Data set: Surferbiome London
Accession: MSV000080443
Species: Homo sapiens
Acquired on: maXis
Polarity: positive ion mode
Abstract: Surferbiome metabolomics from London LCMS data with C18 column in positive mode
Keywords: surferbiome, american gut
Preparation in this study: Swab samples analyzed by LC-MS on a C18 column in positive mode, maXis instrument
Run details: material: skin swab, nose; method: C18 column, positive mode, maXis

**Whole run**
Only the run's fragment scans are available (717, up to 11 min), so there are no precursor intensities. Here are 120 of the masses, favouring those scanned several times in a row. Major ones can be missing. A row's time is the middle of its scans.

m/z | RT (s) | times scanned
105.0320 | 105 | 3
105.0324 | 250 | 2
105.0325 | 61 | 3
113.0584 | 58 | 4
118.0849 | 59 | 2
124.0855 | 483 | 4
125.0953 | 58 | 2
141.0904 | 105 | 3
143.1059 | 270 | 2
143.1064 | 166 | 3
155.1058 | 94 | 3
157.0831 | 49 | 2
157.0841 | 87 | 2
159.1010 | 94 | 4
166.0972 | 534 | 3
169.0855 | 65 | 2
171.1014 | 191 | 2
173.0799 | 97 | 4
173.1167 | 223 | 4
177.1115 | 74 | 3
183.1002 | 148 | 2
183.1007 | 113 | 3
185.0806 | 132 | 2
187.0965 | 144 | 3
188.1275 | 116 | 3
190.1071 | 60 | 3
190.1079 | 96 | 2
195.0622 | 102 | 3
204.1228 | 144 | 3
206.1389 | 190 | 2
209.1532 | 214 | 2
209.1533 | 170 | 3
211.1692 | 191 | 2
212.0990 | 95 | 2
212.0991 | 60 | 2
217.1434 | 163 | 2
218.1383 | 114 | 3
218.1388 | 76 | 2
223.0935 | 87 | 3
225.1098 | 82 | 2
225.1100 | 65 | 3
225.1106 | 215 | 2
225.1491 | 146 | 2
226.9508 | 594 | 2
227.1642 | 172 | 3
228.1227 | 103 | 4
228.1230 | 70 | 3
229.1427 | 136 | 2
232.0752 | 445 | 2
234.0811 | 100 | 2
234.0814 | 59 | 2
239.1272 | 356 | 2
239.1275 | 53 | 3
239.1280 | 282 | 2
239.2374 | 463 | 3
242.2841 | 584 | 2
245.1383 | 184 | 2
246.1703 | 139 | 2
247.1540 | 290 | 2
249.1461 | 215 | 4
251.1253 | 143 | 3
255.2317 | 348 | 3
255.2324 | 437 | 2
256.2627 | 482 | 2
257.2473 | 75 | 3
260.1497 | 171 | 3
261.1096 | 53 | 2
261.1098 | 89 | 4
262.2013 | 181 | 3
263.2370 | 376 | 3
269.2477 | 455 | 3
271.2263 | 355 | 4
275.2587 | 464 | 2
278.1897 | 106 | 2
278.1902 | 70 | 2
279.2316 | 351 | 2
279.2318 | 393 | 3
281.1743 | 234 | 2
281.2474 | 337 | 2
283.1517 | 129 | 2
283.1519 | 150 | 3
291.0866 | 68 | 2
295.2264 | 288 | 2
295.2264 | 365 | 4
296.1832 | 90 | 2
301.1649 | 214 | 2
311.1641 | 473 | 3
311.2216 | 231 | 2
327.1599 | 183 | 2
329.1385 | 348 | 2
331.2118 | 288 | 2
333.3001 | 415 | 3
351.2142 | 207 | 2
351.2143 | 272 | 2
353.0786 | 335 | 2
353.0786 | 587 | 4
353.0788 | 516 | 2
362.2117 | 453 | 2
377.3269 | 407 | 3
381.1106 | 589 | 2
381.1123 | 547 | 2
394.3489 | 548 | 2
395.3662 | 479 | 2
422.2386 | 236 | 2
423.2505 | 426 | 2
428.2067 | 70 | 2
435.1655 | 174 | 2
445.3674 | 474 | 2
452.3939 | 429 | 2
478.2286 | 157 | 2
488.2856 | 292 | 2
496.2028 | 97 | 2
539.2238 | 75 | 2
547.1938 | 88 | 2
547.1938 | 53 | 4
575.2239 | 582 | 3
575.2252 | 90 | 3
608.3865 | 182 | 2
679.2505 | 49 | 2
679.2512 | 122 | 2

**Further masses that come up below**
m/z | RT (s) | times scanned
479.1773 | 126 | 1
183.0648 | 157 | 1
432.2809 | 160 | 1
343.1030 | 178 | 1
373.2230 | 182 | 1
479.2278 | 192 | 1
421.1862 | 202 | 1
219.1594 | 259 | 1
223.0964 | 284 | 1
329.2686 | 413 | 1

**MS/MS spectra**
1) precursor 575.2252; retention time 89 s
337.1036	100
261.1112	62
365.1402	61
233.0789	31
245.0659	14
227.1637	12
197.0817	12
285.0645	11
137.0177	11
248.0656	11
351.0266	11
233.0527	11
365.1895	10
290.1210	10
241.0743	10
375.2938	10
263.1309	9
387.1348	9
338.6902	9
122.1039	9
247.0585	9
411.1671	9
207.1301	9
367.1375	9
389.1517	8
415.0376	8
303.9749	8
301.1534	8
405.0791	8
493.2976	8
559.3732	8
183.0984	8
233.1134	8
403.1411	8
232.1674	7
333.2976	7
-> Likely formula C31H36O9 ([M+Na]+, ion C31H36NaO9+). This scan alone may not settle the call.
Peak assignments: 389.1517: C28H21O2+ | 387.1348: C28H19O2+ | 367.1375: C18H23O8+ | 365.1895: C27H25O+ | 301.1534: C20H22NaO+ | 261.1112: C15H17O4+ | 247.0585: C13H11O5+ | 245.0659: C10H13O7+ | 233.1134: C12H18NaO3+ | 227.1637: C13H23O3+ | 183.0984: C8H16NaO3+

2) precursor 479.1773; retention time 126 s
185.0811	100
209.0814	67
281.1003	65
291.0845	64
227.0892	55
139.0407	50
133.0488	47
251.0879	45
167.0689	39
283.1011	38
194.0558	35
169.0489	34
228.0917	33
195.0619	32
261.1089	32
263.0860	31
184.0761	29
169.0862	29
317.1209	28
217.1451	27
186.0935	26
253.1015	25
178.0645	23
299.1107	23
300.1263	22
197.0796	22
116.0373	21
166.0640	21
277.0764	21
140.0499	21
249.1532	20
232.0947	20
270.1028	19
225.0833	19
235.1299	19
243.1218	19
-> Tentatively Kelampayoside A, COc1cc(OC2OC(COC3OCC(O)(CO)C3O)C(O)C(O)C2O)cc(OC)c1OC or a related isomer (C20H30O13, [M+H]+).

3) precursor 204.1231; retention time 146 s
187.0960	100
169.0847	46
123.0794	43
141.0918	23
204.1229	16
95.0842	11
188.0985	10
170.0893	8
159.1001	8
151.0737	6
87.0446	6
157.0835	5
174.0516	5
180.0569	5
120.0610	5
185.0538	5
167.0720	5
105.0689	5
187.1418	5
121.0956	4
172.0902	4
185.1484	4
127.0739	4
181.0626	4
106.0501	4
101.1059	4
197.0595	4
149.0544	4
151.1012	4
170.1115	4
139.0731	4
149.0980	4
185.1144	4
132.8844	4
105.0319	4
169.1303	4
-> Likely formula C9H14O4 ([M+NH4]+, ion C9H18NO4+).
Ranked candidates for C9H14O4 [M+NH4]+: 5-(2-Methylpropyl)tetrahydro-2-oxo-3-furancarboxylic acid, CC(C)CC1CC(C(=O)O)C(=O)O1 0.12 | 5-Butyltetrahydro-2-oxo-3-furancarboxylic acid, CCCCC1CC(C(=O)O)C(=O)O1 0.05 | 3-(Carboxymethyl)-2,2-dimethylcyclobutanecarboxylic acid, CC1(C)C(CC(=O)O)CC1C(=O)O 0.03 | 4-butyl-5-oxooxolane-2-carboxylic acid, CCCCC1CC(C(=O)O)OC1=O 0.03 | other 0.77
Peak assignments: 204.1229: C9H18NO4+ precursor | 187.0960: C9H15O4+ (NH3 lost) | 169.0847: C9H13O3+ (H2O + NH3 lost) | 159.1001: C8H15O3+ (CH3NO lost) | 127.0739: C7H11O2+ (C2H7NO2 lost) | 123.0794: C8H11O+ | 105.0689: C8H9+ | 95.0842: C7H11+ | 87.0446: C4H7O2+

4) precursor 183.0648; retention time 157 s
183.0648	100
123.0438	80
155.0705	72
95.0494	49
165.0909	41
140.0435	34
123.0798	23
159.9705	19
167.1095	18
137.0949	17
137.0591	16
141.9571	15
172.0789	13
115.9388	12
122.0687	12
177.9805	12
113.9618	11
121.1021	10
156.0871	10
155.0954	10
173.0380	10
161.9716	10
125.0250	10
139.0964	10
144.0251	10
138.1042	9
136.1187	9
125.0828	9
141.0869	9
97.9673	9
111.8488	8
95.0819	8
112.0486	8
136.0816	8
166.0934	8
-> Tentatively Syringaldehyde, COc1cc(C=O)cc(OC)c1O or a related isomer (C9H10O4, [M+H]+).

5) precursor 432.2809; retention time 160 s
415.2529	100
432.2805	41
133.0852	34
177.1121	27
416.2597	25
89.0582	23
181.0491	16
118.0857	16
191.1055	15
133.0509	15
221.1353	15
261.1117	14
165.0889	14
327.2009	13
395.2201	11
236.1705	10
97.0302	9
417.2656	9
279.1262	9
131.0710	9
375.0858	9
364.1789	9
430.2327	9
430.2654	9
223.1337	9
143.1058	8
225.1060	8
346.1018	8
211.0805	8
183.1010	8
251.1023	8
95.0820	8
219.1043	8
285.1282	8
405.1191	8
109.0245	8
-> [M+NH4]+ of C18H38O10, probably Nonaethylene glycol, OCCOCCOCCOCCOCCOCCOCCOCCOCCO. This scan alone may not settle the call.
Ranked candidates for C18H38O10 [M+NH4]+: Nonaethylene glycol, OCCOCCOCCOCCOCCOCCOCCOCCOCCO 0.78 | other 0.22
Peak assignments: 432.2805: C18H42NO10+ precursor | 415.2529: C18H39O10+ (NH3 lost) | 327.2009: C14H31O8+ (*OCCOCCOCCOCCOCCOCCOCCO) | 211.0805: C7H15O7+ | 191.1055: C12H15O2+ | 183.1010: C10H15O3+ | 181.0491: C9H9O4+ | 177.1121: C8H17O4+ (*CCOCCOCCOCCO) | 143.1058: C8H15O2+ | 133.0852: C6H13O3+ (*CCOCCOCCO)

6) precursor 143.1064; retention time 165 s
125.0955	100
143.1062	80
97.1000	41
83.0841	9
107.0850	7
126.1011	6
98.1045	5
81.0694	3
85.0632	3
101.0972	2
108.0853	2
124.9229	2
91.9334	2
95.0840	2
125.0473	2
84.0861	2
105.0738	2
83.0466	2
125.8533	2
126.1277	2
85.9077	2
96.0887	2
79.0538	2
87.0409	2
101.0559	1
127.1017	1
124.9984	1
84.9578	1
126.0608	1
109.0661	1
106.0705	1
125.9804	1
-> Likely formula C8H14O2 ([M+H]+, ion C8H15O2+). This scan alone may not settle the call.
Ranked candidates for C8H14O2 [M+H]+: gamma-Octanolactone, CCCCC1CCC(=O)O1 0.09 | 3,6-Octanedione, CCC(=O)CCC(=O)CC 0.04 | 6-methylheptane-2,5-dione, CC(=O)CCC(=O)C(C)C 0.03 | 3-methylheptane-2,6-dione, CC(=O)CCC(C)C(C)=O 0.03 | 2,5-Octanedione, CCCC(=O)CCC(C)=O 0.03 | other 0.78
Peak assignments: 143.1062: C8H15O2+ precursor | 125.0955: C8H13O+ (H2O lost) | 107.0850: C8H11+ (2 H2O lost) | 97.1000: C7H13+ (CH2O2 lost)

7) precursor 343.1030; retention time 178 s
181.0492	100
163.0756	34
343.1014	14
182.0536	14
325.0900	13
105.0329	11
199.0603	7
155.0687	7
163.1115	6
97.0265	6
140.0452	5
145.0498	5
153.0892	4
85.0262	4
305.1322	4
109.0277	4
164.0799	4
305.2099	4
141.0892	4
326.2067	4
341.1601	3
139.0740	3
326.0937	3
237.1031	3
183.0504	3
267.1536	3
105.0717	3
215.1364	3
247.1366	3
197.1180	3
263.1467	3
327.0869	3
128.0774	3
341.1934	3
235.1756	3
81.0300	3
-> Tentatively COc1cc(C(=O)OCC2OC(O)C(O)C(O)C2O)cc(OC)c1O or a related isomer (C15H20O10, [M+H-H2O]+).
Peak assignments: 343.1014: C15H19O9+ precursor | 325.0900: C15H17O8+ (H2O lost) | 199.0603: C9H11O5+ | 181.0492: C9H9O4+ | 163.1115: C11H15O+ | 163.0756: C10H11O2+ | 155.0687: C8H11O3+ | 145.0498: C6H9O4+ | 105.0329: C7H5O+

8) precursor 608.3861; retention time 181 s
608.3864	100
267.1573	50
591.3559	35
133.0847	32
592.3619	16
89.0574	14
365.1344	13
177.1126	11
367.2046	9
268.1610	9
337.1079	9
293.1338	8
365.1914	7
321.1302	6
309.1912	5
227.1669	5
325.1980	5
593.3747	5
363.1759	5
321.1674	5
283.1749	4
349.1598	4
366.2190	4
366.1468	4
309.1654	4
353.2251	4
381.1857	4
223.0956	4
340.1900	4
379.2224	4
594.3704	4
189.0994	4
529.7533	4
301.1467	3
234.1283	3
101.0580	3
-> [M+NH4]+ of C26H54O14, probably HO-PEG13-OH, OCCOCCOCCOCCOCCOCCOCCOCCOCCOCCOCCOCCOCCO. This scan alone may not settle the call.
Ranked candidates for C26H54O14 [M+NH4]+: HO-PEG13-OH, OCCOCCOCCOCCOCCOCCOCCOCCOCCOCCOCCOCCOCCO 0.71 | other 0.29
Peak assignments: 608.3864: C26H58NO14+ precursor | 591.3559: C26H55O14+ (NH3 lost) | 325.1980: C18H29O5+ | 321.1674: C18H25O5+ | 321.1302: C17H21O6+ | 309.1912: C14H29O7+ (*CCOCCOCCOCCOCCOCCOCCO) | 301.1467: C11H25O9+ | 283.1749: C12H27O7+ (*OCCOCCOCCOCCOCCOCCO) | 267.1573: C15H23O4+ | 227.1669: C16H21N+• | 223.0956: C12H15O4+ | 133.0847: C6H13O3+ (*CCOCCOCCO)

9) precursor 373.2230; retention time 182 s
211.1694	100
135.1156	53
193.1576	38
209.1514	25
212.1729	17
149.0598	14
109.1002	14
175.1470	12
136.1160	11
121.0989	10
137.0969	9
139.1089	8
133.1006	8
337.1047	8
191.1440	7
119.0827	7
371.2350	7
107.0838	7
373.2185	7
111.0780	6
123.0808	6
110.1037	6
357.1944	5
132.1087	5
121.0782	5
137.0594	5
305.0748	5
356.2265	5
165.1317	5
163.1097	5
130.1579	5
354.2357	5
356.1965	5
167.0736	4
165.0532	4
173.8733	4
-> Tentatively CC1=C(CCC(C)OC2OC(CO)C(O)C(O)C2O)C(C)(C)CC(=O)C1 or a related isomer (C19H32O7, [M+H]+). Likely class: Fatty Acyls.
Peak assignments: 373.2185: C19H33O7+ precursor | 211.1694: C13H23O2+ | 209.1514: C13H21O2+ | 193.1576: C13H21O+ | 175.1470: C13H19+ | 165.0532: C9H9O3+ | 149.0598: C9H9O2+ | 137.0594: C8H9O2+ | 135.1156: C10H15+ | 133.1006: C10H13+ | 123.0808: C8H11O+ | 109.1002: C8H13+

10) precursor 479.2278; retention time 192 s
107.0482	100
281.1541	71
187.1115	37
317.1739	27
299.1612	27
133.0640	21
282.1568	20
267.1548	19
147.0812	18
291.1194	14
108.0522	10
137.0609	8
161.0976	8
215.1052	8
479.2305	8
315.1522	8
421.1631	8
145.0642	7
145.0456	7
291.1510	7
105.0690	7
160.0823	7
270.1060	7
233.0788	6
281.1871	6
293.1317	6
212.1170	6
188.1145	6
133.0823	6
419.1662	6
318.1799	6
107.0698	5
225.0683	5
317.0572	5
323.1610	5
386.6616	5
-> Tentatively OCC1OC(OC(CCc2ccc(O)cc2)CC(O)CCc2ccc(O)cc2)C(O)C(O)C1O or a related isomer (C25H34O9, [M+H]+).
Ranked candidates for C25H34O9 [M+H]+: OCC1OC(OC(CCc2ccc(O)cc2)CC(O)CCc2ccc(O)cc2)C(O)C(O)C1O 0.31 | OCC1OC(OC(CCc2ccc(O)cc2)C(O)CCCc2ccc(O)cc2)C(O)C(O)C1O 0.04 | other 0.65
Peak assignments: 479.2305: C25H35O9+ precursor | 419.1662: C22H27O8+ (C3H8O lost) | 317.1739: C19H25O4+ | 299.1612: C19H23O3+ | 281.1541: C19H21O2+ | 233.0788: C13H13O4+ | 215.1052: C14H15O2+ | 187.1115: C13H15O+ | 145.0642: C10H9O+ | 133.0640: C9H9O+ | 107.0698: C4H11O3+ | 107.0482: C7H7O+ | 105.0690: C8H9+

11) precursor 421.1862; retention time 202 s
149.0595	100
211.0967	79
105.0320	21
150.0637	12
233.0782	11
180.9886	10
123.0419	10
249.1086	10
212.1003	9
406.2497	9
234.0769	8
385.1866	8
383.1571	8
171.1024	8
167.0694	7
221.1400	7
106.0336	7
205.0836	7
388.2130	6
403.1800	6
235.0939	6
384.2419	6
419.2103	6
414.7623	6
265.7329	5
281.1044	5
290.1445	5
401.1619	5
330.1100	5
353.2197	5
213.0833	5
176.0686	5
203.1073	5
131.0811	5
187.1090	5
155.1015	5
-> [2M+H]+ of C11H14O4, probably 2-(2-Hydroxyethoxy)ethyl benzoate, O=C(OCCOCCO)c1ccccc1. Likely class: Benzene and substituted derivatives. Another ion of the same compound would help confirm this.
Peak assignments: 211.0967: C11H15O4+ | 167.0694: C9H11O3+ (*OCCOC(=O)c1ccccc1) | 149.0595: C9H9O2+ (*CCOC(=O)c1ccccc1)

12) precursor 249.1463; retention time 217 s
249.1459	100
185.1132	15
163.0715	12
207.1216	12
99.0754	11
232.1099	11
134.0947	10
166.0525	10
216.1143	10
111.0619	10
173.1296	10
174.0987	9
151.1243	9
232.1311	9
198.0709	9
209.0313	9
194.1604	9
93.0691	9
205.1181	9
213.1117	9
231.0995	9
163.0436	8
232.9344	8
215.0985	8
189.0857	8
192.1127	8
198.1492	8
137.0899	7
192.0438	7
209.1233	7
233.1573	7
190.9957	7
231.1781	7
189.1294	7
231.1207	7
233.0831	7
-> [M+Na]+ of C13H22O3; best candidate, uncertain: Methyl dihydrojasmonate, CCCCCC1C(=O)CCC1CC(=O)OC.

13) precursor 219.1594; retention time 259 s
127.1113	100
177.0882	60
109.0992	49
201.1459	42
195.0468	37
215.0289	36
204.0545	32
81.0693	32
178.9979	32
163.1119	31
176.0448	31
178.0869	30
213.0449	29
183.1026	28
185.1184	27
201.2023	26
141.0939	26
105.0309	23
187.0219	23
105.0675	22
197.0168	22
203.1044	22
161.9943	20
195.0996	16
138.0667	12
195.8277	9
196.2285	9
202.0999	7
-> Tentatively the lipid MG 8:0 (C11H22O4, [M+H]+). Some main peaks are unassigned, so the spectrum may be mixed.

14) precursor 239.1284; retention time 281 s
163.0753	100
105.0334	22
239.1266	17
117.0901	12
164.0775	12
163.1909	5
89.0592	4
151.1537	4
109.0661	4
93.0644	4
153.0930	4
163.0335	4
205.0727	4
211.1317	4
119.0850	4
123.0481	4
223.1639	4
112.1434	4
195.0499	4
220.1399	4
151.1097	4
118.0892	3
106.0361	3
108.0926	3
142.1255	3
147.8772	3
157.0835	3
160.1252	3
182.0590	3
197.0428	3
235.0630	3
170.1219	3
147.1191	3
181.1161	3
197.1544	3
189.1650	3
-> Likely formula C13H18O4 ([M+H]+, ion C13H19O4+). This scan alone may not settle the call.
Ranked candidates for C13H18O4 [M+H]+: 1-(2-hydroxypropoxy)propan-2-yl benzoate, CC(O)COCC(C)OC(=O)c1ccccc1 0.30 | 1-(1-hydroxypropan-2-yloxy)propan-2-yl benzoate, CC(CO)OCC(C)OC(=O)c1ccccc1 0.07 | other 0.63
Peak assignments: 239.1266: C13H19O4+ precursor | 211.1317: C12H19O3+ (CO lost) | 163.0753: C10H11O2+ (C3H8O2 lost) | 117.0901: C6H13O2+ | 105.0334: C7H5O+ | 89.0592: C4H9O2+

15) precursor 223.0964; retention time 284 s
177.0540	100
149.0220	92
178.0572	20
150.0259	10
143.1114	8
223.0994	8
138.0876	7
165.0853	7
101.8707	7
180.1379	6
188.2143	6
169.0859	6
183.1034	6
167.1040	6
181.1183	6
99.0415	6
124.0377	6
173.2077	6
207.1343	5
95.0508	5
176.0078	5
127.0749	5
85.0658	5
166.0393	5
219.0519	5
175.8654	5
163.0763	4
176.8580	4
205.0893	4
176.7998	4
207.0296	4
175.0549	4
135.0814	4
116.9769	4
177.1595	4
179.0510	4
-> [M+H]+ of C12H14O4, probably Diethyl phthalate, CCOC(=O)c1ccccc1C(=O)OCC. This scan alone may not settle the call.
Ranked candidates for C12H14O4 [M+H]+: Diethyl phthalate, CCOC(=O)c1ccccc1C(=O)OCC 0.80 | other 0.20
Peak assignments: 177.0540: C10H9O3+ (C2H6O lost) | 169.0859: C9H13O3+ (C3H2O lost) | 149.0220: C8H5O3+ (C4H10O lost) | 127.0749: C7H11O2+ (C5H4O2 lost)

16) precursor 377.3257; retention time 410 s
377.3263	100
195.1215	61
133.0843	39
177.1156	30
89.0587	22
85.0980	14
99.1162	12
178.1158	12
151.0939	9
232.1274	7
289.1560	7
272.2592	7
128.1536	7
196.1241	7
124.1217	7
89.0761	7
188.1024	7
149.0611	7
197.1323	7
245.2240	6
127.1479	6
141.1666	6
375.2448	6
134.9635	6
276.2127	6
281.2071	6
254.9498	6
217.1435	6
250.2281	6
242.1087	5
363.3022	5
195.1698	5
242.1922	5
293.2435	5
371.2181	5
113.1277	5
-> Likely formula C21H44O5 ([M+H]+, ion C21H45O5+).

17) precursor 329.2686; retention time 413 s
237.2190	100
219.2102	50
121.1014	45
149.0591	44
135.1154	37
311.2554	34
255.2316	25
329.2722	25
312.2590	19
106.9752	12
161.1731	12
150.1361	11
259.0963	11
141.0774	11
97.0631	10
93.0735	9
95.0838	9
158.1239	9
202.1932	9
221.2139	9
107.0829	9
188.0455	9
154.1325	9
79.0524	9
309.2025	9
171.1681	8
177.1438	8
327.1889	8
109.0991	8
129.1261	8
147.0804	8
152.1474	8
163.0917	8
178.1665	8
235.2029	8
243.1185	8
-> Tentatively the lipid MG 16:1 (C19H36O4, [M+H]+).
Peak assignments: 311.2554: C19H35O3+ (H2O lost) | 255.2316: C16H31O2+ (C3H6O2 lost) | 237.2190: C16H29O+ (C3H8O3 lost) | 219.2102: C16H27+ | 147.0804: C10H11O+ | 135.1154: C10H15+ | 129.1261: C8H17O+ | 121.1014: C9H13+

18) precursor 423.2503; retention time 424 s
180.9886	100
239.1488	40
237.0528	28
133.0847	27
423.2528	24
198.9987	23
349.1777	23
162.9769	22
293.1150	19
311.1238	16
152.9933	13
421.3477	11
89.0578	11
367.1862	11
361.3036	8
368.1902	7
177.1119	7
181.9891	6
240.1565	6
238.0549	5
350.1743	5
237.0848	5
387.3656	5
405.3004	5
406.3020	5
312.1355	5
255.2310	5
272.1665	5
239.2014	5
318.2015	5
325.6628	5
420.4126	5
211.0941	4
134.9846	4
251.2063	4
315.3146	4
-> [M+H]+ of C20H39O7P, probably dibutyl 2-dibutoxyphosphorylbutanedioate, CCCCOC(=O)CC(C(=O)OCCCC)P(=O)(OCCCC)OCCCC.
Ranked candidates for C20H39O7P [M+H]+: dibutyl 2-dibutoxyphosphorylbutanedioate, CCCCOC(=O)CC(C(=O)OCCCC)P(=O)(OCCCC)OCCCC 0.73 | other 0.27
Peak assignments: 423.2528: C20H40O7P+ precursor | 367.1862: C16H32O7P+ (C4H8 lost) | 349.1777: C16H30O6P+ (C4H10O lost) | 311.1238: C12H24O7P+ | 293.1150: C12H22O6P+ | 255.2310: C16H31O2+ | 198.9987: C4H8O7P+ | 180.9886: C4H6O6P+ | 177.1119: C8H17O4+ | 152.9933: C3H6O5P+ | 133.0847: C6H13O3+

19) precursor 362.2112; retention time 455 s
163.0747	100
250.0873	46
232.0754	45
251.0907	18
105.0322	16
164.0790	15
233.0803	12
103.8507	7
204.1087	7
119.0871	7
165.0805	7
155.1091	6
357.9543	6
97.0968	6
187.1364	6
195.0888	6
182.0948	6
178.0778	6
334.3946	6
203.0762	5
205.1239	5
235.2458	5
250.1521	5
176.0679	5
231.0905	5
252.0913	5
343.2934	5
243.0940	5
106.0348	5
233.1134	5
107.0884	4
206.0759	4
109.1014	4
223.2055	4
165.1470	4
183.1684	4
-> [M+H]+ of C24H27NO2, probably Octocrylene, CCCCC(CC)COC(=O)C(C#N)=C(c1ccccc1)c1ccccc1. This scan alone may not settle the call.
Ranked candidates for C24H27NO2 [M+H]+: Octocrylene, CCCCC(CC)COC(=O)C(C#N)=C(c1ccccc1)c1ccccc1 0.77 | octan-2-yl 2-cyano-3,3-diphenylprop-2-enoate, CCCCCCC(C)OC(=O)C(C#N)=C(c1ccccc1)c1ccccc1 0.04 | other 0.19
Peak assignments: 232.0754: C16H10NO+ (*C(=O)C(C#N)=C(c1ccccc1)c1ccccc1) | 182.0948: C13H12N+ | 163.0747: C10H11O2+ | 109.1014: C8H13+ | 105.0322: C7H5O+

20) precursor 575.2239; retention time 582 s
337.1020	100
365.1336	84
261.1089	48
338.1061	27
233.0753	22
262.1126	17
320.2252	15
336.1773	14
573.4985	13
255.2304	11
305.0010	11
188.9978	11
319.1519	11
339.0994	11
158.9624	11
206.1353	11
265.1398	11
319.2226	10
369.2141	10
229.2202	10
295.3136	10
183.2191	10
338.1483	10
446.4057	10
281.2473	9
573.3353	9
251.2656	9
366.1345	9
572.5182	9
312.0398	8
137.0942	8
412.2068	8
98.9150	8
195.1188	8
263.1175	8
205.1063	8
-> Likely formula C31H36O9 ([M+Na]+, ion C31H36NaO9+). This scan alone may not settle the call.
Peak assignments: 365.1336: C20H22NaO5+ | 339.0994: C21H16NaO3+ | 337.1020: C18H18NaO5+ | 265.1398: C13H22NaO4+ | 261.1089: C13H18NaO4+ | 205.1063: C9H17O5+

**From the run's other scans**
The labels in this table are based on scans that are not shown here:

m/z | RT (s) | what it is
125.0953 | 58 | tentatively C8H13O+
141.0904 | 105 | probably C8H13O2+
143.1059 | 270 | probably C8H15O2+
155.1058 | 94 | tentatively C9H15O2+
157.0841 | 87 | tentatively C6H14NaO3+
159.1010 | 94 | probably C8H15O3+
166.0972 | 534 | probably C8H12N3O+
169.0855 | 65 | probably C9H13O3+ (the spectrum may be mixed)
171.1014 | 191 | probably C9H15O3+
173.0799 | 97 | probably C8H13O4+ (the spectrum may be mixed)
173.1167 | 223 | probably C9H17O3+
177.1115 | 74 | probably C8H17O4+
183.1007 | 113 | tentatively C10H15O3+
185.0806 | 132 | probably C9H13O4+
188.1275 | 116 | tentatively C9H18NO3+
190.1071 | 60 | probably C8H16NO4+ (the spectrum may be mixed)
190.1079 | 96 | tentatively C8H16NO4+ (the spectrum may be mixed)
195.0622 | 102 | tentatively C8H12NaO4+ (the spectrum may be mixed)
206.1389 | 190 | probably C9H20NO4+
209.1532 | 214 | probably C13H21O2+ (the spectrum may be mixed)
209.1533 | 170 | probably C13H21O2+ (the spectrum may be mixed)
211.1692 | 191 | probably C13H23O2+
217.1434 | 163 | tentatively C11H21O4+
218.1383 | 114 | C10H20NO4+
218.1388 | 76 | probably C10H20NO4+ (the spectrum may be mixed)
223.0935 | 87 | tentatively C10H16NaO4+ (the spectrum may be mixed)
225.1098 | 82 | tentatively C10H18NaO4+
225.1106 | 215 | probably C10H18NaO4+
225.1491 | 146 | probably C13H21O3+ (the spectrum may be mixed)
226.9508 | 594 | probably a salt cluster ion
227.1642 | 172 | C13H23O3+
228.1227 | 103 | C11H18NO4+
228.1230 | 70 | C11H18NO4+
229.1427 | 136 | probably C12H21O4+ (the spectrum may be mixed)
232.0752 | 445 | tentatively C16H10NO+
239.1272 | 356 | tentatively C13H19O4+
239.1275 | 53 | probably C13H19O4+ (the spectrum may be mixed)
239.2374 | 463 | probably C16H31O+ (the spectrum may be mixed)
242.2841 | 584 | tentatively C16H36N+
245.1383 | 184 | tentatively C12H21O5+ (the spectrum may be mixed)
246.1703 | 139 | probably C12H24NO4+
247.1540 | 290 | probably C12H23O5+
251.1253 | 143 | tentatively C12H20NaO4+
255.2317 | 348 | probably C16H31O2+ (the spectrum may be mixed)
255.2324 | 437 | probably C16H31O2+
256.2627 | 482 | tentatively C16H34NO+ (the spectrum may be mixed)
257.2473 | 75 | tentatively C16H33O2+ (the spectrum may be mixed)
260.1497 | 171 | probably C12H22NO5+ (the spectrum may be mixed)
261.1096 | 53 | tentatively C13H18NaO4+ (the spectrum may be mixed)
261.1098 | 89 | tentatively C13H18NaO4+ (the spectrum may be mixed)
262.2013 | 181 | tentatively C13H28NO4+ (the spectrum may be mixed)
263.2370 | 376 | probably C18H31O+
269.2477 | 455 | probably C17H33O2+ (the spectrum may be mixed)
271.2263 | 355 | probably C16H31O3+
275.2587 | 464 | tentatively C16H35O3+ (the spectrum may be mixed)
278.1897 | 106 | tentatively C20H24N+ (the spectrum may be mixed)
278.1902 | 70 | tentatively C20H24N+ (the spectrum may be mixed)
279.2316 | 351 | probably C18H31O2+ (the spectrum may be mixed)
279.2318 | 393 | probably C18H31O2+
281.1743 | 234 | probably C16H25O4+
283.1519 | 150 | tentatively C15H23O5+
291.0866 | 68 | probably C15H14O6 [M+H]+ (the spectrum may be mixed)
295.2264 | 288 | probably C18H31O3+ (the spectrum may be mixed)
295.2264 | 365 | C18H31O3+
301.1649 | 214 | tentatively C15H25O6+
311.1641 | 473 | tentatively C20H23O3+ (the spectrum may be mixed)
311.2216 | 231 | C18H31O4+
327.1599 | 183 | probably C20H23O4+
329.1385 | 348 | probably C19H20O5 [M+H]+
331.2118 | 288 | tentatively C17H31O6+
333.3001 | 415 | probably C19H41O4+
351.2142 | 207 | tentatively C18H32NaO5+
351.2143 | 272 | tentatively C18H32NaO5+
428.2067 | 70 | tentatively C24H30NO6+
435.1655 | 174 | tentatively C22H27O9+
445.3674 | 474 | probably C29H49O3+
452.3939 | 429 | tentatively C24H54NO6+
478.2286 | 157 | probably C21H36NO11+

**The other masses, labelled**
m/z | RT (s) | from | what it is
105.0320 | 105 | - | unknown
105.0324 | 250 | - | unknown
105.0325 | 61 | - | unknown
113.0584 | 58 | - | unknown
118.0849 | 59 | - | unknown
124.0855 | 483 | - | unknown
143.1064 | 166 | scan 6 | probably C8H14O2 [M+H]+
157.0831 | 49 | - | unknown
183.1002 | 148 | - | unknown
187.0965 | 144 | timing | probably [M+H]+ of the molecule that gives 204.1228 (C9H14O4)
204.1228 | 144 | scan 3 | probably C9H14O4 [M+NH4]+
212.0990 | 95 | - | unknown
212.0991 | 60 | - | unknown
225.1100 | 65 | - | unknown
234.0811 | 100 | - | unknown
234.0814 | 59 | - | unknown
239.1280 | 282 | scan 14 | probably C13H18O4 [M+H]+
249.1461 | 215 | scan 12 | tentatively Methyl dihydrojasmonate, C13H22O3 [M+Na]+
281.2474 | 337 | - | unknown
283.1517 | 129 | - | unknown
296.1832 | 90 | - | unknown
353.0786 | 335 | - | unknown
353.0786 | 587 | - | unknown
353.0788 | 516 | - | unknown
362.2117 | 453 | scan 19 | likely Octocrylene, C24H27NO2 [M+H]+, usually a lab contaminant
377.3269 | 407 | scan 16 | probably C21H44O5 [M+H]+
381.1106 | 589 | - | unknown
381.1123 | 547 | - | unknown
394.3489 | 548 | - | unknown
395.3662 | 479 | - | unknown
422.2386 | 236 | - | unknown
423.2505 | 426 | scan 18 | likely dibutyl 2-dibutoxyphosphorylbutanedioate, C20H39O7P [M+H]+, usually a lab contaminant
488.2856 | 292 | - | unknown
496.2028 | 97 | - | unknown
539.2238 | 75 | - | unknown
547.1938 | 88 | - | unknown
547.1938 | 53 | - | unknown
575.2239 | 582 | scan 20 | probably C31H36O9 [M+Na]+
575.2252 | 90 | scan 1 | probably C31H36O9 [M+Na]+
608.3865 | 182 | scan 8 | likely HO-PEG13-OH, C26H54O14 [M+NH4]+, usually a lab contaminant
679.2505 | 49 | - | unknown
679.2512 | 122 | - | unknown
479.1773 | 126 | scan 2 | tentatively Kelampayoside A or an isomer, C20H30O13 [M+H]+
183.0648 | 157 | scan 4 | tentatively Syringaldehyde or an isomer, C9H10O4 [M+H]+
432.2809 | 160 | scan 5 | likely Nonaethylene glycol, C18H38O10 [M+NH4]+, usually a lab contaminant
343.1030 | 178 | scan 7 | tentatively COc1cc(C(=O)OCC2OC(O)C(O)C(O)C2O)cc(OC)c1O or an isomer, C15H20O10 [M+H-H2O]+
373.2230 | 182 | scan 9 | tentatively CC1=C(CCC(C)OC2OC(CO)C(O)C(O)C2O)C(C)(C)CC(=O)C1 or an isomer, C19H32O7 [M+H]+
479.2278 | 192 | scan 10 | tentatively OCC1OC(OC(CCc2ccc(O)cc2)CC(O)CCc2ccc(O)cc2)C(O)C(O)C1O or an isomer, C25H34O9 [M+H]+
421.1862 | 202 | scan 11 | likely 2-(2-Hydroxyethoxy)ethyl benzoate, C11H14O4 [2M+H]+, usually a lab contaminant
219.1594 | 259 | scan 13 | tentatively MG 8:0, C11H22O4 [M+H]+ (the spectrum may be mixed)
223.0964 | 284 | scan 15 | likely Diethyl phthalate, C12H14O4 [M+H]+, usually a lab contaminant
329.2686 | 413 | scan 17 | tentatively MG 16:1, C19H36O4 [M+H]+

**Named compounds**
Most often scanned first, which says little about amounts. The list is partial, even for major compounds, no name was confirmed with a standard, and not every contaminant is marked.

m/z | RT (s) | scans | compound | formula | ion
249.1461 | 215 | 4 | tentatively Methyl dihydrojasmonate | C13H22O3 | [M+Na]+
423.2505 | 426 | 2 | likely dibutyl 2-dibutoxyphosphorylbutanedioate, usually a lab contaminant | C20H39O7P | [M+H]+
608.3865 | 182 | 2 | likely HO-PEG13-OH, usually a lab contaminant | C26H54O14 | [M+NH4]+
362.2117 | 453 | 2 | likely Octocrylene, usually a lab contaminant | C24H27NO2 | [M+H]+
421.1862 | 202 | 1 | likely 2-(2-Hydroxyethoxy)ethyl benzoate, usually a lab contaminant | C11H14O4 | [2M+H]+
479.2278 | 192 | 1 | tentatively OCC1OC(OC(CCc2ccc(O)cc2)CC(O)CCc2ccc(O)cc2)C(O)C(O)C1O or an isomer | C25H34O9 | [M+H]+
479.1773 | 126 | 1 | tentatively Kelampayoside A or an isomer | C20H30O13 | [M+H]+
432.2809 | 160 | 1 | likely Nonaethylene glycol, usually a lab contaminant | C18H38O10 | [M+NH4]+
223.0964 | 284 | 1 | likely Diethyl phthalate, usually a lab contaminant | C12H14O4 | [M+H]+
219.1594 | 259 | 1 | tentatively MG 8:0 (the spectrum may be mixed) | C11H22O4 | [M+H]+
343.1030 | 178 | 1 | tentatively COc1cc(C(=O)OCC2OC(O)C(O)C(O)C2O)cc(OC)c1O or an isomer | C15H20O10 | [M+H-H2O]+
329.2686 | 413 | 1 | tentatively MG 16:1 | C19H36O4 | [M+H]+
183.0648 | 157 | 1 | tentatively Syringaldehyde or an isomer | C9H10O4 | [M+H]+
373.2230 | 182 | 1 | tentatively CC1=C(CCC(C)OC2OC(CO)C(O)C(O)C2O)C(C)(C)CC(=O)C1 or an isomer | C19H32O7 | [M+H]+